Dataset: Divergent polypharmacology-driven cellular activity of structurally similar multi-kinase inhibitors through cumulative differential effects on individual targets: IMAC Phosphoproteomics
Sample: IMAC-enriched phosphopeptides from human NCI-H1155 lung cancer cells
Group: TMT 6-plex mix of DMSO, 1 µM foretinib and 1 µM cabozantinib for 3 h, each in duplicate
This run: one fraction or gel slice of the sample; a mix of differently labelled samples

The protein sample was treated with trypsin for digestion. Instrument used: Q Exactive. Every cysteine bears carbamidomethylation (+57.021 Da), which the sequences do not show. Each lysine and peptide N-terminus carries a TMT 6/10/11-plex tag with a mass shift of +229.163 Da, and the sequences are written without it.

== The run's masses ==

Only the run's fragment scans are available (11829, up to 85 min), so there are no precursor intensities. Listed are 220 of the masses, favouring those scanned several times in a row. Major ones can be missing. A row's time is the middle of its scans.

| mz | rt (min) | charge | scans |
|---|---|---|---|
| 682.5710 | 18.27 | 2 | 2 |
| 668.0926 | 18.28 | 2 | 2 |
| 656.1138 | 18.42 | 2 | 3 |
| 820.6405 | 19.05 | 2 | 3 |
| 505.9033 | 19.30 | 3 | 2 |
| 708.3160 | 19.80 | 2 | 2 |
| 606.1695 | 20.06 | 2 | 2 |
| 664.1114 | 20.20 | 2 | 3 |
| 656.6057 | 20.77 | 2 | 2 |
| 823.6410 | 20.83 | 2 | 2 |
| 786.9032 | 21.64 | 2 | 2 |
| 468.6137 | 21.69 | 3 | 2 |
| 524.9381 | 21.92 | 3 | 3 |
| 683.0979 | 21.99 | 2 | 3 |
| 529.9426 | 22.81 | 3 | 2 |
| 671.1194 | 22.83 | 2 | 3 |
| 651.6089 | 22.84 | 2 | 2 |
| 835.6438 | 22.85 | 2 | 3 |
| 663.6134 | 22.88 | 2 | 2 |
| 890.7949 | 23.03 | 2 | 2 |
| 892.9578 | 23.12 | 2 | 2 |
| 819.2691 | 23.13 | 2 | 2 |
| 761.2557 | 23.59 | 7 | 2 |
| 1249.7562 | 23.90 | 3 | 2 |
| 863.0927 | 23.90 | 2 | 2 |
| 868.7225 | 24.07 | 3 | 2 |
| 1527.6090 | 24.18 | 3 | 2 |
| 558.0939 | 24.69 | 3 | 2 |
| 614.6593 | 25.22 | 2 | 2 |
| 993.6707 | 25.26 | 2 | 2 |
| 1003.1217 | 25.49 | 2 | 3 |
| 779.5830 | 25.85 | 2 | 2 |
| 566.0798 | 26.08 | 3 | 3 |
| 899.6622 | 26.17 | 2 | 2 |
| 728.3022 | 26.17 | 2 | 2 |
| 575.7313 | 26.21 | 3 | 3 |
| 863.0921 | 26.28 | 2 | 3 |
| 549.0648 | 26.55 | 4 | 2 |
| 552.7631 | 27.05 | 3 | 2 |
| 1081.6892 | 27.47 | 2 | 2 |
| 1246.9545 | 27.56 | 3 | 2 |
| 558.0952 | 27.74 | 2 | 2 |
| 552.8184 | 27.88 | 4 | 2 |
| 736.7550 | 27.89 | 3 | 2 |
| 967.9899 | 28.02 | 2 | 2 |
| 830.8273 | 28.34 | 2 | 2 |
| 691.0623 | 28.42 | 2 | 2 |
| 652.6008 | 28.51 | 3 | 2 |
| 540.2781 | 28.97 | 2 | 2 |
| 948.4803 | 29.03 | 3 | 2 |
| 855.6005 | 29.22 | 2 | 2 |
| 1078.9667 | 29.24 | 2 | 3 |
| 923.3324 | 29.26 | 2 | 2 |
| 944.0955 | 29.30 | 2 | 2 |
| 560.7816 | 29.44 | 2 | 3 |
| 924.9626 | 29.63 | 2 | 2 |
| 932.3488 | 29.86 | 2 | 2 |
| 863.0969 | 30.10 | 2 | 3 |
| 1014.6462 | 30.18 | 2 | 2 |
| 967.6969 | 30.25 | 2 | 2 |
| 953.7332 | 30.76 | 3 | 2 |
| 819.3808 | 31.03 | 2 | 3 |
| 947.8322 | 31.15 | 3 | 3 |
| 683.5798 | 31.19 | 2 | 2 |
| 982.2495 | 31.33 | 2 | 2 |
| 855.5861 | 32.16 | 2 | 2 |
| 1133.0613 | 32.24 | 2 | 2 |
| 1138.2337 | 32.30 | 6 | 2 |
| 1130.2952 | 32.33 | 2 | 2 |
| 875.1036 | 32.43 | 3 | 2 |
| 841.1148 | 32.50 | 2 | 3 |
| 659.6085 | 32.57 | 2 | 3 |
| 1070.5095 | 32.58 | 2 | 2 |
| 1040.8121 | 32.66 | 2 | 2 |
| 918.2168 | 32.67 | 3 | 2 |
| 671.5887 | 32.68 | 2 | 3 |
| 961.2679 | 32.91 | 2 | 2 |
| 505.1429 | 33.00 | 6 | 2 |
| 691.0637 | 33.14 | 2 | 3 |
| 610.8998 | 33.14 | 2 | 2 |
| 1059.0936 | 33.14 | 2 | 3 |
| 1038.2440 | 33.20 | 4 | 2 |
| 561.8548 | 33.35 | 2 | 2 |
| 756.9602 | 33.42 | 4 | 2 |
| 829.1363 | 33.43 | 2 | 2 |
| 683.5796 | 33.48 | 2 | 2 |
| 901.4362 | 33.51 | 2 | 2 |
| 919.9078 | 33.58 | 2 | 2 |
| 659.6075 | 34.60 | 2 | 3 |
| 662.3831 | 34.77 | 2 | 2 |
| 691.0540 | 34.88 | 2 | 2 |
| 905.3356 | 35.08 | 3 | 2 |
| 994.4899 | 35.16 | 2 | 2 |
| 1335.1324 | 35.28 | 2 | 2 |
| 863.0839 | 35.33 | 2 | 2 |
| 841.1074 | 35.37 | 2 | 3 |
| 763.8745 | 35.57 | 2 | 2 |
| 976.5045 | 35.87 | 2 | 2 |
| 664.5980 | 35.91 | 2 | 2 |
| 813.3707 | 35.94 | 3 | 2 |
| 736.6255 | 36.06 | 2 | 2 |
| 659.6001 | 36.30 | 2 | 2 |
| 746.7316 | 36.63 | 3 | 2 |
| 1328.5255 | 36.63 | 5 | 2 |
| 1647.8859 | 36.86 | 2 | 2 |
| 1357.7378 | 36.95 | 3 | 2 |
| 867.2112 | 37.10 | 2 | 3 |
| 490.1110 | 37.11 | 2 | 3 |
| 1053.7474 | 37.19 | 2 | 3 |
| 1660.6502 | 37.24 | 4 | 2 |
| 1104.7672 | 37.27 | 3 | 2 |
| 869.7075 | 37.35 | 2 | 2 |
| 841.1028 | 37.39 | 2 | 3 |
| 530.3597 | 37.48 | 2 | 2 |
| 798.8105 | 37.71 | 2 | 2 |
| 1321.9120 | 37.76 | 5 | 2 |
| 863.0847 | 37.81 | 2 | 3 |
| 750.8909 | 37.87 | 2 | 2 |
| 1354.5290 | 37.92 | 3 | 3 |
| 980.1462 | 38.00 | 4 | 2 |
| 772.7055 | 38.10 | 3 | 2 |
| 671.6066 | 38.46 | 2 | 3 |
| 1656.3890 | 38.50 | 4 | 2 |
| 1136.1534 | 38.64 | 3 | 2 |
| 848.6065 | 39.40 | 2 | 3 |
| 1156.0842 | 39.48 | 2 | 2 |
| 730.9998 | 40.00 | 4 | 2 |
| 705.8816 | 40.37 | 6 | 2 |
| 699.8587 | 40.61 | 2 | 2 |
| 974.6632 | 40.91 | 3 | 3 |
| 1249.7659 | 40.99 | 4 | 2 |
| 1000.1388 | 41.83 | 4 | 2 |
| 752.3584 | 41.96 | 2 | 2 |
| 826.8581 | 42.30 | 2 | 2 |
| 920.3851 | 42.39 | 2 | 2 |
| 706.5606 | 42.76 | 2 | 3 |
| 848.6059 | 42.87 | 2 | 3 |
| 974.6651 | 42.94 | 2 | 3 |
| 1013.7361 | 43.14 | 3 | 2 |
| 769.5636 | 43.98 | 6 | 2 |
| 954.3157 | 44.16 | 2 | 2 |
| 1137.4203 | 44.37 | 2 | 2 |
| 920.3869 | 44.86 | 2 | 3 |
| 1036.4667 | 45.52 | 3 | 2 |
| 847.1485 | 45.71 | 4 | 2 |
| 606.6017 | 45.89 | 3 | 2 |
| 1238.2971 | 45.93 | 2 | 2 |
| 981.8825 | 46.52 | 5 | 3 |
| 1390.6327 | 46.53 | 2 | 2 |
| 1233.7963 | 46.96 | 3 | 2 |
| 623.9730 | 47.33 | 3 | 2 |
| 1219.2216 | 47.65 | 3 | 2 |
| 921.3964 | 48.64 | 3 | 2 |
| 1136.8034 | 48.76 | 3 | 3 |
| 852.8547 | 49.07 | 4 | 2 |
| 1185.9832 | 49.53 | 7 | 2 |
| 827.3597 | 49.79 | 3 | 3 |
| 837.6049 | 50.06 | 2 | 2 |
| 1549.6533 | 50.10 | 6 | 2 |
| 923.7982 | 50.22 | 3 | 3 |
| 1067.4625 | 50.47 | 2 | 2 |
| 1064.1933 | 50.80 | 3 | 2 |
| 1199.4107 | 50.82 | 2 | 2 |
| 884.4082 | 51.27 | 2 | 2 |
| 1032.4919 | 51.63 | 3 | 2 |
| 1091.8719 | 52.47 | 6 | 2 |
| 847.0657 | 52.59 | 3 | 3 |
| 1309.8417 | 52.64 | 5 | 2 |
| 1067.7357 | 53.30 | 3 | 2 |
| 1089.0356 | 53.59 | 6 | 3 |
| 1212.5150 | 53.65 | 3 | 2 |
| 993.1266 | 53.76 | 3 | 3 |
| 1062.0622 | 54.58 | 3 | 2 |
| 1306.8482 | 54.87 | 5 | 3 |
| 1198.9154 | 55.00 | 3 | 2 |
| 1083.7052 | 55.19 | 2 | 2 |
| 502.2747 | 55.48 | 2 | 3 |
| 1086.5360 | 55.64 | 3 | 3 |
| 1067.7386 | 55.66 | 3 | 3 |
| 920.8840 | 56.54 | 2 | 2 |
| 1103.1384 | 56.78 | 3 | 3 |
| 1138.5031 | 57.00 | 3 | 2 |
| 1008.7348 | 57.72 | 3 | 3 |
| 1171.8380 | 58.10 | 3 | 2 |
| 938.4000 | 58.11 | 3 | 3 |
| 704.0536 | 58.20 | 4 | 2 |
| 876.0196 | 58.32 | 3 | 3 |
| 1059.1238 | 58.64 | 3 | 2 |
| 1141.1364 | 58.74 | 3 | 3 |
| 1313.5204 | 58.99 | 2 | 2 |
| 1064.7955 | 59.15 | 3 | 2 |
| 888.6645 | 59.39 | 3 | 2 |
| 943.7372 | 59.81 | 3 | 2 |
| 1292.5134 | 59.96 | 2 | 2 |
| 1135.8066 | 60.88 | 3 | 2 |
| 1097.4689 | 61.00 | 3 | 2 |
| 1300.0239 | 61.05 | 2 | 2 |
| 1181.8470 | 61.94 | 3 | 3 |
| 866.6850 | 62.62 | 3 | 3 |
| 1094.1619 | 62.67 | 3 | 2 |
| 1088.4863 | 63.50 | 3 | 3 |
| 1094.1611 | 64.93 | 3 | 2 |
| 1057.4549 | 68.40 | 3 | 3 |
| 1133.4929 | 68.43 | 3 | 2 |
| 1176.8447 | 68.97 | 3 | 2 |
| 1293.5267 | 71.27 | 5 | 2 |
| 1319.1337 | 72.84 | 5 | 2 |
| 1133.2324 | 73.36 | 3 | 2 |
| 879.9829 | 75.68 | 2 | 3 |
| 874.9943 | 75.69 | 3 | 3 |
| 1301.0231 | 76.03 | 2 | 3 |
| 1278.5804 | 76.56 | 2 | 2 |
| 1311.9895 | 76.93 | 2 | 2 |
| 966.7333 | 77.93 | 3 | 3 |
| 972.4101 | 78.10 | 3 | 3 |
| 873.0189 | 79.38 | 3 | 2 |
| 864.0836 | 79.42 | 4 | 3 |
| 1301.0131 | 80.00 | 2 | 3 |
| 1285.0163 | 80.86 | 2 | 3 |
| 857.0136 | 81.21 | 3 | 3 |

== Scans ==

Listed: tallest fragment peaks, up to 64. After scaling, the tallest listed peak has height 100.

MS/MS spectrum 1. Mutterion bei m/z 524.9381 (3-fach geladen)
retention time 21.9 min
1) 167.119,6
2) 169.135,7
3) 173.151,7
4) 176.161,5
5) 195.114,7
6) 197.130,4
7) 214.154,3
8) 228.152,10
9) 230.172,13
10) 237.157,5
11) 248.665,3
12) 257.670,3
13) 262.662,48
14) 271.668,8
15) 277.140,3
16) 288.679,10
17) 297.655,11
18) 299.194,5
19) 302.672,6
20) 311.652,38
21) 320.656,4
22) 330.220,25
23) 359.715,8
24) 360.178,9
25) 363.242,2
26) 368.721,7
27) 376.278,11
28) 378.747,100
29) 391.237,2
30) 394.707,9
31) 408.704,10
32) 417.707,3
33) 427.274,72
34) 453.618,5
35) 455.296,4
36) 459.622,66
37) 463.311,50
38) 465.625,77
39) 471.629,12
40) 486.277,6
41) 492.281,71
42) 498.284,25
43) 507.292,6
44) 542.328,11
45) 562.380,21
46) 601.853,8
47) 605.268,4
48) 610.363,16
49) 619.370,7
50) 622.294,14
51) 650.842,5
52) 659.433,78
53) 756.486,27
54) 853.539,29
Leading candidate: S[Phospho]RS[Phospho]PPPVSK
Conf.: 0.99
Protein: Serine/arginine-rich splicing factor 2 (SRSF2, Q01130)
Identified fragments:
1) 167.119,6 [int PP-CO]
2) 169.135,7 [int PV-CO]
3) 173.151,7 [n/a]
4) 176.161,5 [n/a]
5) 195.114,7 [int PP]
6) 197.130,4 [int PV]
7) 214.154,3 [n/a]
8) 228.152,10 [b2-H3PO4++]
9) 230.172,13 [intact tag]
10) 237.157,5 [n/a]
11) 248.665,3 [n/a]
12) 257.670,3 [n/a]
13) 262.662,48 [n/a]
14) 271.668,8 [n/a]
15) 277.140,3 [b2++]
16) 288.679,10 [n/a]
17) 297.655,11 [n/a]
18) 299.194,5 [n/a]
19) 302.672,6 [n/a]
20) 311.652,38 [b3-H3PO4++]
21) 320.656,4 [n/a]
22) 330.220,25 [y4++]
23) 359.715,8 [n/a]
24) 360.178,9 [b4-H3PO4++]
25) 363.242,2 [n/a]
26) 368.721,7 [n/a]
27) 376.278,11 [y1]
28) 378.747,100 [y5++]
29) 391.237,2 [int PPPV]
30) 394.707,9 [n/a]
31) 408.704,10 [b5-H3PO4++]
32) 417.707,3 [n/a]
33) 427.274,72 [y6++]
34) 453.618,5 [n/a]
35) 455.296,4 [b2-H3PO4]
36) 459.622,66 [n/a]
37) 463.311,50 [y2]
38) 465.625,77 [n/a]
39) 471.629,12 [n/a]
40) 486.277,6 [n/a]
41) 492.281,71 [parent-H3PO4+++]
42) 498.284,25 [n/a]
43) 507.292,6 [n/a]
44) 542.328,11 [n/a]
45) 562.380,21 [y3]
46) 601.853,8 [n/a]
47) 605.268,4 [n/a]
48) 610.363,16 [n/a]
49) 619.370,7 [n/a]
50) 622.294,14 [b3-H3PO4]
51) 650.842,5 [n/a]
52) 659.433,78 [y4]
53) 756.486,27 [y5]
54) 853.539,29 [y6]

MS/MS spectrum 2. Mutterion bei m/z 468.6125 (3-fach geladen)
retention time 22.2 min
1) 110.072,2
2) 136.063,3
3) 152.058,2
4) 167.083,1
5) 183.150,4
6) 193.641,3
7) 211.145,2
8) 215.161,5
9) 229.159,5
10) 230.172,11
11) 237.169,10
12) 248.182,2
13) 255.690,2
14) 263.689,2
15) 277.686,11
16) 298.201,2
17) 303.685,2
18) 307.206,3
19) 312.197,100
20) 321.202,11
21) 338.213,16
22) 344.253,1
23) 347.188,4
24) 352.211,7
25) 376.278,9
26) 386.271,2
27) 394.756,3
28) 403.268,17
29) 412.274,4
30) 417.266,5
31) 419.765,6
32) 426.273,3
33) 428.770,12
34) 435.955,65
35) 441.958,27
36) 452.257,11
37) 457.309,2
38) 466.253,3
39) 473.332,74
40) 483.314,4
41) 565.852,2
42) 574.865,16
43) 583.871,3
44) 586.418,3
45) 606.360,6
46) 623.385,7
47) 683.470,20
Leading candidate: RAPS[Phospho]PLPK
Conf.: 0.99
Protein: Ubiquitin-associated domain-containing protein 1 (UBAC1, Q9BSL1)
Identified fragments:
1) 110.072,2 [n/a]
2) 136.063,3 [n/a]
3) 152.058,2 [n/a]
4) 167.083,1 [n/a]
5) 183.150,4 [int PL-CO]
6) 193.641,3 [b1++]
7) 211.145,2 [int PL]
8) 215.161,5 [n/a]
9) 229.159,5 [b2++]
10) 230.172,11 [intact tag]
11) 237.169,10 [y2++]
12) 248.182,2 [n/a]
13) 255.690,2 [n/a]
14) 263.689,2 [n/a]
15) 277.686,11 [b3++]
16) 298.201,2 [n/a]
17) 303.685,2 [n/a]
18) 307.206,3 [n/a]
19) 312.197,100 [b4-H3PO4++]
20) 321.202,11 [n/a]
21) 338.213,16 [n/a]
22) 344.253,1 [n/a]
23) 347.188,4 [n/a]
24) 352.211,7 [n/a]
25) 376.278,9 [y1]
26) 386.271,2 [b1]
27) 394.756,3 [n/a]
28) 403.268,17 [n/a]
29) 412.274,4 [n/a]
30) 417.266,5 [b6-H3PO4++]
31) 419.765,6 [n/a]
32) 426.273,3 [n/a]
33) 428.770,12 [n/a]
34) 435.955,65 [parent-H3PO4+++]
35) 441.958,27 [n/a]
36) 452.257,11 [n/a]
37) 457.309,2 [b2]
38) 466.253,3 [b6++]
39) 473.332,74 [y2]
40) 483.314,4 [n/a]
41) 565.852,2 [n/a]
42) 574.865,16 [n/a]
43) 583.871,3 [n/a]
44) 586.418,3 [y3]
45) 606.360,6 [n/a]
46) 623.385,7 [b4-H3PO4]
47) 683.470,20 [y4]

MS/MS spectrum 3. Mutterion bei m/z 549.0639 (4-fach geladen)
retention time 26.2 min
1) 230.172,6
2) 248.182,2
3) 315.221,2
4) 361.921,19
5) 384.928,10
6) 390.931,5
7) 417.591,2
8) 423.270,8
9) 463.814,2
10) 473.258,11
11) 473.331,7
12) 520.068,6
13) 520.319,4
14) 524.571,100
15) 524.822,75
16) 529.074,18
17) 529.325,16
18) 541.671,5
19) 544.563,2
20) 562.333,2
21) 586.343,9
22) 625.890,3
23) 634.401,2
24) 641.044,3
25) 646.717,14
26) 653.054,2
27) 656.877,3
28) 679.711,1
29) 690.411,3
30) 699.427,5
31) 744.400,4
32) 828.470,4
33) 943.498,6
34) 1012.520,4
Leading candidate: AGDLLEDS[Phospho]PKRPK
Conf.: 0.99
Protein: Hepatoma-derived growth factor (HDGF, P51858)
Identified fragments:
1) 230.172,6 [intact tag]
2) 248.182,2 [n/a]
3) 315.221,2 [y3++]
4) 361.921,19 [y5+++]
5) 384.928,10 [n/a]
6) 390.931,5 [n/a]
7) 417.591,2 [y6+++]
8) 423.270,8 [n/a]
9) 463.814,2 [n/a]
10) 473.258,11 [b3]
11) 473.331,7 [y2]
12) 520.068,6 [n/a]
13) 520.319,4 [n/a]
14) 524.571,100 [parent-H3PO4++++]
15) 524.822,75 [parent-H3PO4++++ isotope]
16) 529.074,18 [n/a]
17) 529.325,16 [n/a]
18) 541.671,5 [n/a]
19) 544.563,2 [parent-H2O++++]
20) 562.333,2 [n/a]
21) 586.343,9 [b4]
22) 625.890,3 [n/a]
23) 634.401,2 [y7-H3PO4++]
24) 641.044,3 [n/a]
25) 646.717,14 [n/a]
26) 653.054,2 [n/a]
27) 656.877,3 [n/a]
28) 679.711,1 [n/a]
29) 690.411,3 [n/a]
30) 699.427,5 [b5]
31) 744.400,4 [n/a]
32) 828.470,4 [b6]
33) 943.498,6 [b7]
34) 1012.520,4 [b8-H3PO4]

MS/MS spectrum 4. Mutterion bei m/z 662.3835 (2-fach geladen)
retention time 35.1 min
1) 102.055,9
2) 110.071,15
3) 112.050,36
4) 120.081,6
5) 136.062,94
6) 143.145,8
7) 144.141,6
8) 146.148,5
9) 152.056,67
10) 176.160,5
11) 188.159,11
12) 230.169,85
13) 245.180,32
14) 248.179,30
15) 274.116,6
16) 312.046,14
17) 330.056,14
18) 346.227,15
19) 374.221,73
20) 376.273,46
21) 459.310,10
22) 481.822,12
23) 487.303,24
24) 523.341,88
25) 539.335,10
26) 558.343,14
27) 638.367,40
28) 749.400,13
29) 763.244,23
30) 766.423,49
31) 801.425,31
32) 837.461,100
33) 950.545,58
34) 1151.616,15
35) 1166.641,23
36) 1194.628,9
Leading candidate: SGLAESSSK
Conf.: 0.80
Competing matches: QLSENFK (0.10)
The evidence is split between these peptides.
Protein: Zinc finger protein 638 (ZNF638, Q14966), if the peptide is right
Identified fragments (first sequence):
1) 102.055,9 [Imm-E]
2) 110.071,15 [n/a]
3) 112.050,36 [n/a]
4) 120.081,6 [n/a]
5) 136.062,94 [n/a]
6) 143.145,8 [n/a]
7) 144.141,6 [n/a]
8) 146.148,5 [n/a]
9) 152.056,67 [n/a]
10) 176.160,5 [n/a]
11) 188.159,11 [n/a]
12) 230.169,85 [intact tag]
13) 245.180,32 [n/a]
14) 248.179,30 [n/a]
15) 274.116,6 [n/a]
16) 312.046,14 [n/a]
17) 330.056,14 [n/a]
18) 346.227,15 [a2]
19) 374.221,73 [b2]
20) 376.273,46 [y1]
21) 459.310,10 [a3]
22) 481.822,12 [n/a]
23) 487.303,24 [b3]
24) 523.341,88 [n/a]
25) 539.335,10 [n/a]
26) 558.343,14 [b4]
27) 638.367,40 [n/a]
28) 749.400,13 [y5-NH3]
29) 763.244,23 [n/a]
30) 766.423,49 [y5]
31) 801.425,31 [n/a]
32) 837.461,100 [y6]
33) 950.545,58 [y7]
34) 1151.616,15 [n/a]
35) 1166.641,23 [n/a]
36) 1194.628,9 [n/a]

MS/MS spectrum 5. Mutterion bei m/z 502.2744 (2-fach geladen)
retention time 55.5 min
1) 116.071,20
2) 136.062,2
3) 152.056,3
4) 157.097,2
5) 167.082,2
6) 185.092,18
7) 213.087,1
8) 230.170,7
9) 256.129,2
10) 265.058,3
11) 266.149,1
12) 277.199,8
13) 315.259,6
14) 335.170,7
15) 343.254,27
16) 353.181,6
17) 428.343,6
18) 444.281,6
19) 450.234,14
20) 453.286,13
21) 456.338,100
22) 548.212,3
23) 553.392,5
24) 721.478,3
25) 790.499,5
Leading candidate: LLPPAS[Phospho]P
Conf.: 0.35
Competing matches: LIPPAS[Phospho]P (0.30); ILPPAS[Phospho]P (0.30)
The I/L forms fit the peaks equally well.
Protein: Telomere length regulation protein TEL2 homolog (TELO2, Q9Y4R8) (or a close relative)
Identified fragments (first sequence):
1) 116.071,20 [y1]
2) 136.062,2 [n/a]
3) 152.056,3 [n/a]
4) 157.097,2 [n/a]
5) 167.082,2 [n/a]
6) 185.092,18 [y2-H3PO4]
7) 213.087,1 [n/a]
8) 230.170,7 [intact tag]
9) 256.129,2 [y3-H3PO4]
10) 265.058,3 [y2-H2O]
11) 266.149,1 [int PPA]
12) 277.199,8 [n/a]
13) 315.259,6 [a1]
14) 335.170,7 [n/a]
15) 343.254,27 [b1]
16) 353.181,6 [y4-H3PO4]
17) 428.343,6 [a2]
18) 444.281,6 [n/a]
19) 450.234,14 [y5-H3PO4]
20) 453.286,13 [parent-H3PO4++]
21) 456.338,100 [b2]
22) 548.212,3 [y5]
23) 553.392,5 [b3]
24) 721.478,3 [b5]
25) 790.499,5 [b6-H3PO4]

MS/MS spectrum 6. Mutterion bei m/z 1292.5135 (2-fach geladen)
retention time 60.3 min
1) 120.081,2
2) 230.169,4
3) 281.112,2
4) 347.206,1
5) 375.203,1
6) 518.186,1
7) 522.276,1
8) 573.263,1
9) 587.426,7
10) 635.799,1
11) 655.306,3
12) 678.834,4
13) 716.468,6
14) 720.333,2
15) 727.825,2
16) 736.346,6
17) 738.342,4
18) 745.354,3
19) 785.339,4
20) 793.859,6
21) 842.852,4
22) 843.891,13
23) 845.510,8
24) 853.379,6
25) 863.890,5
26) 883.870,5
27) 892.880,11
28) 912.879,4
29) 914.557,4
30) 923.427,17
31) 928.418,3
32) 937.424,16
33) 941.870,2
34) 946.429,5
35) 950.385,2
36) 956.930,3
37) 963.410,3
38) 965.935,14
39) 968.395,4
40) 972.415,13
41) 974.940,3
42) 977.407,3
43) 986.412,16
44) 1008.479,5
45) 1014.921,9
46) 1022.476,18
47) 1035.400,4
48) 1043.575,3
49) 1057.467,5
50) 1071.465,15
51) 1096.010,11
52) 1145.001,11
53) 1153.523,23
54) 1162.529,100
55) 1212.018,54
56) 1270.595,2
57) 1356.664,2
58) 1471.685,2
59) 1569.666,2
Leading candidate: KEES[Phospho]EES[Phospho]DDDM[Oxidation]GFGLFD
Conf.: 0.90
Protein: Large ribosomal subunit protein P2 (RPLP2, P05387) (or a close relative)
Identified fragments:
1) 120.081,2 [Imm-F]
2) 230.169,4 [intact tag]
3) 281.112,2 [y2]
4) 347.206,1 [n/a]
5) 375.203,1 [n/a]
6) 518.186,1 [n/a]
7) 522.276,1 [n/a]
8) 573.263,1 [n/a]
9) 587.426,7 [b1]
10) 635.799,1 [n/a]
11) 655.306,3 [y6]
12) 678.834,4 [n/a]
13) 716.468,6 [b2]
14) 720.333,2 [n/a]
15) 727.825,2 [b8-H3PO4++]
16) 736.346,6 [n/a]
17) 738.342,4 [y7-CH4SO]
18) 745.354,3 [n/a]
19) 785.339,4 [b9-H3PO4++]
20) 793.859,6 [n/a]
21) 842.852,4 [b10-H3PO4++]
22) 843.891,13 [n/a]
23) 845.510,8 [b3]
24) 853.379,6 [n/a]
25) 863.890,5 [n/a]
26) 883.870,5 [n/a]
27) 892.880,11 [n/a]
28) 912.879,4 [n/a]
29) 914.557,4 [n/a]
30) 923.427,17 [n/a]
31) 928.418,3 [n/a]
32) 937.424,16 [n/a]
33) 941.870,2 [n/a]
34) 946.429,5 [n/a]
35) 950.385,2 [n/a]
36) 956.930,3 [n/a]
37) 963.410,3 [n/a]
38) 965.935,14 [n/a]
39) 968.395,4 [y9-CH4SO]
40) 972.415,13 [n/a]
41) 974.940,3 [n/a]
42) 977.407,3 [n/a]
43) 986.412,16 [n/a]
44) 1008.479,5 [n/a]
45) 1014.921,9 [n/a]
46) 1022.476,18 [n/a]
47) 1035.400,4 [n/a]
48) 1043.575,3 [b5-H3PO4]
49) 1057.467,5 [n/a]
50) 1071.465,15 [n/a]
51) 1096.010,11 [n/a]
52) 1145.001,11 [n/a]
53) 1153.523,23 [n/a]
54) 1162.529,100 [n/a]
55) 1212.018,54 [n/a]
56) 1270.595,2 [b6]
57) 1356.664,2 [n/a]
58) 1471.685,2 [n/a]
59) 1569.666,2 [b9-H3PO4]

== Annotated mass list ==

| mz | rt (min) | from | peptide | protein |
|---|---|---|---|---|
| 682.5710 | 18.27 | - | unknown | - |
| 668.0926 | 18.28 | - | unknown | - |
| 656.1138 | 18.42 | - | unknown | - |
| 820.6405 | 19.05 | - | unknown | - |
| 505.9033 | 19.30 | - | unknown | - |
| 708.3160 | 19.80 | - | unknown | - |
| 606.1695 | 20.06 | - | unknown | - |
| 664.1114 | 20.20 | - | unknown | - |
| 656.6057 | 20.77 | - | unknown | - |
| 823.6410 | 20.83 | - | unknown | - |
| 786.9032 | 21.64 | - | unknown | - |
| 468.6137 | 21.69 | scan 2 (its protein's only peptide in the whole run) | RAPS[Phospho]PLPK | UBAC1 (rests on one peptide) |
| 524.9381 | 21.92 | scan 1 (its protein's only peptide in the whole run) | S[Phospho]RS[Phospho]PPPVSK | SRSF2 (rests on one peptide) |
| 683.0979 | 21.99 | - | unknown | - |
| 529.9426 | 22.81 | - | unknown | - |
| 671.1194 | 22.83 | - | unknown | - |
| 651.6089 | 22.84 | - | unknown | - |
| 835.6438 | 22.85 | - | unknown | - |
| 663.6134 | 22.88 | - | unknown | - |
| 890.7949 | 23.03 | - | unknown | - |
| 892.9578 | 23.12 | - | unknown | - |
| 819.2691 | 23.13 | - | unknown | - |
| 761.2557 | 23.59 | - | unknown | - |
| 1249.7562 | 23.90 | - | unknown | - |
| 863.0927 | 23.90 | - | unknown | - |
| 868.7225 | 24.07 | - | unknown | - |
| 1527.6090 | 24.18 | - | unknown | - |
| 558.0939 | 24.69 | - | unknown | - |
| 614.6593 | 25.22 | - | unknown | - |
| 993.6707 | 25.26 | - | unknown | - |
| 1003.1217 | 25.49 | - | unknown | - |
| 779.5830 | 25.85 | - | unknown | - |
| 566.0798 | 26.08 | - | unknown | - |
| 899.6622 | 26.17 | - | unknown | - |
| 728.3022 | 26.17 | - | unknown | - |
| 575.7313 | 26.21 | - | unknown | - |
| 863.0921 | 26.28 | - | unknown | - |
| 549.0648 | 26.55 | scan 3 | AGDLLEDS[Phospho]PKRPK | HDGF |
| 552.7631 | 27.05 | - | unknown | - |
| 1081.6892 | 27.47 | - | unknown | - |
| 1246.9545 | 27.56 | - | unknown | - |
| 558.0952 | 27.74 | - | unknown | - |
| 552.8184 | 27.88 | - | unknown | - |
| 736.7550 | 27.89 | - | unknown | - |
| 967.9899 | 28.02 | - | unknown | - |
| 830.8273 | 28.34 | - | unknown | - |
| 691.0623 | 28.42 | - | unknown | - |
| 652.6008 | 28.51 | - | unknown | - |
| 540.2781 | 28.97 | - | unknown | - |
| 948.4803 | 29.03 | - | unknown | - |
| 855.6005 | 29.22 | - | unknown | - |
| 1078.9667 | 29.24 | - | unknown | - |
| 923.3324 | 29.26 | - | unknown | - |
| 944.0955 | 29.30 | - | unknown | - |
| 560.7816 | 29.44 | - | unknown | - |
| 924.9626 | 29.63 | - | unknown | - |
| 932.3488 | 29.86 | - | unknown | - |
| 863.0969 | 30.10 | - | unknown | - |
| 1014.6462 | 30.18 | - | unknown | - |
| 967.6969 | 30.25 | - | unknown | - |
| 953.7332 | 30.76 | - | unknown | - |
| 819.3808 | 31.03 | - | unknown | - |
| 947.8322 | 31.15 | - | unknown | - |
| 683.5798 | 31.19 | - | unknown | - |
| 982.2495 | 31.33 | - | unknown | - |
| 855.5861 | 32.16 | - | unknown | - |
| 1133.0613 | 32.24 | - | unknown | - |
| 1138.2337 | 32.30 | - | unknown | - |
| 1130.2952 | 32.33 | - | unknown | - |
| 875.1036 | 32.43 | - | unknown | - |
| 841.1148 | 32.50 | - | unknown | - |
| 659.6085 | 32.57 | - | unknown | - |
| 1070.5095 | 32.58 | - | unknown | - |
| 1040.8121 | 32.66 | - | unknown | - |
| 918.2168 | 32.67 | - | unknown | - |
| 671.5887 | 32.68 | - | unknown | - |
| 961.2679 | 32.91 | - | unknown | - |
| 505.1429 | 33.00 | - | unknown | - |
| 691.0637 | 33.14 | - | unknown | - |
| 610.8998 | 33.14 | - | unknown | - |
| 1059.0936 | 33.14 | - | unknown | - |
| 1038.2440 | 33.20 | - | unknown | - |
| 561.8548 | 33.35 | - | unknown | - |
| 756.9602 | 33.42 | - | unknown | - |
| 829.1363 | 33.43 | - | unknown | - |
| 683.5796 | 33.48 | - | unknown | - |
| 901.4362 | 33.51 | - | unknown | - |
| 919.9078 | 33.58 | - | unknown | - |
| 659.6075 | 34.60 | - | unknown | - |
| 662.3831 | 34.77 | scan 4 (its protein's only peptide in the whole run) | SGLAESSSK (uncertain) | ZNF638, if the peptide is right (rests on one peptide) |
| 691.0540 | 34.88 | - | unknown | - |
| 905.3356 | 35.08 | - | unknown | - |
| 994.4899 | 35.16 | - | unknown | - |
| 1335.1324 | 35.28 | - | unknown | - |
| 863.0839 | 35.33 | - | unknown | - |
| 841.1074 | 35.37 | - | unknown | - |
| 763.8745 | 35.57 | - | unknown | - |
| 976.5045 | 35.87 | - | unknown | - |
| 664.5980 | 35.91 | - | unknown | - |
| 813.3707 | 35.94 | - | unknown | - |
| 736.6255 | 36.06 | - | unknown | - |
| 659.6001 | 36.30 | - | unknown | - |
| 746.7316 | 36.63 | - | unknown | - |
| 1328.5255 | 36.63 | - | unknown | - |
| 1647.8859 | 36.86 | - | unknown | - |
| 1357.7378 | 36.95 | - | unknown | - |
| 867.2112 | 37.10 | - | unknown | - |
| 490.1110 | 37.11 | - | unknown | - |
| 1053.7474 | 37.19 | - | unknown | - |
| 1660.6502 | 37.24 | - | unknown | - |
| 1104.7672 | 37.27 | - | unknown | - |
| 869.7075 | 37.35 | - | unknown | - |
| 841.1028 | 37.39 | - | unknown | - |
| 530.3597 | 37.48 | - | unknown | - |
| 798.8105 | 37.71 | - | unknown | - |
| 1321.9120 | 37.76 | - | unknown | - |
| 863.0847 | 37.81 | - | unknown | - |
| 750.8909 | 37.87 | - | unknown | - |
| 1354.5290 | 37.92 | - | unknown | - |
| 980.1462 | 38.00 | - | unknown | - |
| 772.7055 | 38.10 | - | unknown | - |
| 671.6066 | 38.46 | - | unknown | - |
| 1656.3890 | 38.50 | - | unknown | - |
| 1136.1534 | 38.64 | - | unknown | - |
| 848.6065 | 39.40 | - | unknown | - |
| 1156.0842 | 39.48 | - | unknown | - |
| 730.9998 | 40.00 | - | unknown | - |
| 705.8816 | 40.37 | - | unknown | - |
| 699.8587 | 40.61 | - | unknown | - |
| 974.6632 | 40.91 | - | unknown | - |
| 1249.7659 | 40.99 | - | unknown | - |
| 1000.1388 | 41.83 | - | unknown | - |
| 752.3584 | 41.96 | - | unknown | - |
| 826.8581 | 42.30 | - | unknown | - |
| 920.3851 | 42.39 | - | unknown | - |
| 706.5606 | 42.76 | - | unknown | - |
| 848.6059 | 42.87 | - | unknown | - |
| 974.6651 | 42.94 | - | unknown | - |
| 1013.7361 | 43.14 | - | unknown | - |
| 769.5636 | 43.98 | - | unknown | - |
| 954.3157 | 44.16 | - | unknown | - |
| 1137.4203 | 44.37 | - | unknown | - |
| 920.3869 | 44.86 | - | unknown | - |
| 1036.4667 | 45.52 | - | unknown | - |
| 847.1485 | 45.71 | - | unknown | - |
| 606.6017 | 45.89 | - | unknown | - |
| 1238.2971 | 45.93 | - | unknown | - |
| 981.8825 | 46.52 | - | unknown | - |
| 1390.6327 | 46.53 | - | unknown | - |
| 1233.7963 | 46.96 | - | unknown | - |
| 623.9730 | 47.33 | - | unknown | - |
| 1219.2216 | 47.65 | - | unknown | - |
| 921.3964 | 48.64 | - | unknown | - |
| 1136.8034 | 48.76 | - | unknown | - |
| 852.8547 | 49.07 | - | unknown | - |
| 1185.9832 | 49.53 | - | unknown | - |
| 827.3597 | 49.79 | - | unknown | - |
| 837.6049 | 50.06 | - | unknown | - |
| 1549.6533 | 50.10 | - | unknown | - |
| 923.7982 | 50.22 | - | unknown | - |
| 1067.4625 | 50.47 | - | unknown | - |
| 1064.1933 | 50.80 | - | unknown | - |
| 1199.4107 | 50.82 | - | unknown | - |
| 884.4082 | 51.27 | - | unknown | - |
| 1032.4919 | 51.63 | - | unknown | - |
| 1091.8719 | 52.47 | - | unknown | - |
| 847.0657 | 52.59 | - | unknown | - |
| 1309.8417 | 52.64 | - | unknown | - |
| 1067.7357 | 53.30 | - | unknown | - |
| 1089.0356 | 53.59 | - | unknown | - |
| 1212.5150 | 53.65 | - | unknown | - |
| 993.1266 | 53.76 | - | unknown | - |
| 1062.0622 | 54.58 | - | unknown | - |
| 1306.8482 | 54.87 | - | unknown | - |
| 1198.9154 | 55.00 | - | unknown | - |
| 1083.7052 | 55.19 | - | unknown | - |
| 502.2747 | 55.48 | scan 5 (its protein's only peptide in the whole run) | LLPPAS[Phospho]P (I or L uncertain) | TELO2 (or a close relative) (rests on one peptide) |
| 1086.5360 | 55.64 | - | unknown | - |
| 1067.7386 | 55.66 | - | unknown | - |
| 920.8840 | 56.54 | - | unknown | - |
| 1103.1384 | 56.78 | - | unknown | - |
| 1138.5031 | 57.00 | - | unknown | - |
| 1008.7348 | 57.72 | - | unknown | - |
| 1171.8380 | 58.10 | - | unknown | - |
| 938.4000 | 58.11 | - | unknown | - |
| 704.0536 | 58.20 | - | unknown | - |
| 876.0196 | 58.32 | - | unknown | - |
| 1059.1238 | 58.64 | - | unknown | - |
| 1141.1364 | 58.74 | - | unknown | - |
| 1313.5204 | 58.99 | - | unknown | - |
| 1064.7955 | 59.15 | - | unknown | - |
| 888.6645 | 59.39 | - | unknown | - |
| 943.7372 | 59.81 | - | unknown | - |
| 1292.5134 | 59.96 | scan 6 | KEES[Phospho]EES[Phospho]DDDM[Oxidation]GFGLFD | RPLP2 (or a close relative) |
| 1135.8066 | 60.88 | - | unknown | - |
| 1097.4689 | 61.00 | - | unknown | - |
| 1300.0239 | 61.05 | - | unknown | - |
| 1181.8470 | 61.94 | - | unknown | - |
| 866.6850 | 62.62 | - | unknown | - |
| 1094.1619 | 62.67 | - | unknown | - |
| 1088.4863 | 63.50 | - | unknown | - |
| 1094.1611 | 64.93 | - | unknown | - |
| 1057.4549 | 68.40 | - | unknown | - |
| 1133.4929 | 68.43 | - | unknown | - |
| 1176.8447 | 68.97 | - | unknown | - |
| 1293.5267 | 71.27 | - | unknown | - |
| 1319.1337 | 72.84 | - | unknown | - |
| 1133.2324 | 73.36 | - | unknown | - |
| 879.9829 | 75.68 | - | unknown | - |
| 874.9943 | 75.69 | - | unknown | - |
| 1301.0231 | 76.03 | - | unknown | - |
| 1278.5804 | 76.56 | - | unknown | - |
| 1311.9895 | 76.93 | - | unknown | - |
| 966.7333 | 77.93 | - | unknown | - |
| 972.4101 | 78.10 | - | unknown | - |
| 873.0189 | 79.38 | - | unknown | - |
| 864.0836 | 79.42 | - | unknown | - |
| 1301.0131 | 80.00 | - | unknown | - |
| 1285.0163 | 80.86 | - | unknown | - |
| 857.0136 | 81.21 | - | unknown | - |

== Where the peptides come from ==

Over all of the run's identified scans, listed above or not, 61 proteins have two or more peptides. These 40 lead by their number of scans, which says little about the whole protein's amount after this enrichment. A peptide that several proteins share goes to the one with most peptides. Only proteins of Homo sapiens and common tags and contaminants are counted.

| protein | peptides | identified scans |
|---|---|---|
| Large ribosomal subunit protein P2 (RPLP2, P05387) | 2 | 12 |
| Pyruvate kinase PKM (PKM, P14618) | 6 | 7 |
| Serine/arginine repetitive matrix protein 2 (SRRM2, Q9UQ35) | 4 | 7 |
| Serine/arginine repetitive matrix protein 1 (SRRM1, Q8IYB3) | 6 | 6 |
| Microtubule-associated protein 1B (MAP1B, P46821) | 5 | 5 |
| Small ribosomal subunit protein eS1 (RPS3A, P61247) | 4 | 4 |
| High mobility group protein B1 (HMGB1, P09429) | 3 | 4 |
| Nuclear ubiquitous casein and cyclin-dependent kinase substrate 1 (NUCKS1, Q9H1E3) | 3 | 4 |
| Nucleolin (NCL, P19338) | 3 | 4 |
| Microtubule-associated protein 4 (MAP4, P27816) | 3 | 4 |
| Thyroid hormone receptor-associated protein 3 (THRAP3, Q9Y2W1) | 2 | 4 |
| Heat shock cognate 71 kDa protein (HSPA8, P11142) | 2 | 4 |
| Interleukin enhancer-binding factor 3 (ILF3, Q12906) | 3 | 3 |
| X-ray repair cross-complementing protein 6 (XRCC6, P12956) | 3 | 3 |
| DNA-dependent protein kinase catalytic subunit (PRKDC, P78527) | 3 | 3 |
| Isoleucine--tRNA ligase, cytoplasmic (IARS1, P41252) | 3 | 3 |
| Clathrin heavy chain 1 (CLTC, Q00610) | 3 | 3 |
| ATP-dependent RNA helicase DDX3X (DDX3X, O00571) | 3 | 3 |
| Stathmin (STMN1, P16949) | 3 | 3 |
| Phosphoglycerate kinase 1 (PGK1, P00558) | 2 | 3 |
| Structural maintenance of chromosomes protein 4 (SMC4, Q9NTJ3) | 2 | 3 |
| Elongation factor 1-alpha 1 (EEF1A1, P68104) (or a close relative) | 2 | 3 |
| Hepatoma-derived growth factor (HDGF, P51858) | 2 | 3 |
| Large ribosomal subunit protein uL16 (RPL10, P27635) | 2 | 3 |
| L-lactate dehydrogenase A chain (LDHA, P00338) | 2 | 3 |
| Serine/arginine-rich splicing factor 7 (SRSF7, Q16629) | 2 | 3 |
| Genetic suppressor element 1 (GSE1, Q14687) | 2 | 2 |
| Heterogeneous nuclear ribonucleoprotein U (HNRNPU, Q00839) | 2 | 2 |
| N-alpha-acetyltransferase 15, NatA auxiliary subunit (NAA15, Q9BXJ9) | 2 | 2 |
| Afadin (AFDN, P55196) | 2 | 2 |
| H/ACA ribonucleoprotein complex subunit DKC1 (DKC1, O60832) | 2 | 2 |
| Mediator of DNA damage checkpoint protein 1 (MDC1, Q14676) | 2 | 2 |
| Cyclin-dependent kinase 2 (CDK2, P24941) (or a close relative) | 2 | 2 |
| Probable ATP-dependent RNA helicase DDX6 (DDX6, P26196) | 2 | 2 |
| Heterogeneous nuclear ribonucleoproteins C1/C2 (HNRNPC, P07910) (or a close relative) | 2 | 2 |
| Stress-70 protein, mitochondrial (HSPA9, P38646) | 2 | 2 |
| Ubiquitin-associated protein 2-like (UBAP2L, Q14157) | 2 | 2 |
| Acidic leucine-rich nuclear phosphoprotein 32 family member A (ANP32A, P39687) | 2 | 2 |
| Heat shock protein HSP 90-beta (HSP90AB1, P08238) (or a close relative) | 2 | 2 |
| Large ribosomal subunit protein uL6 (RPL9, P32969) | 2 | 2 |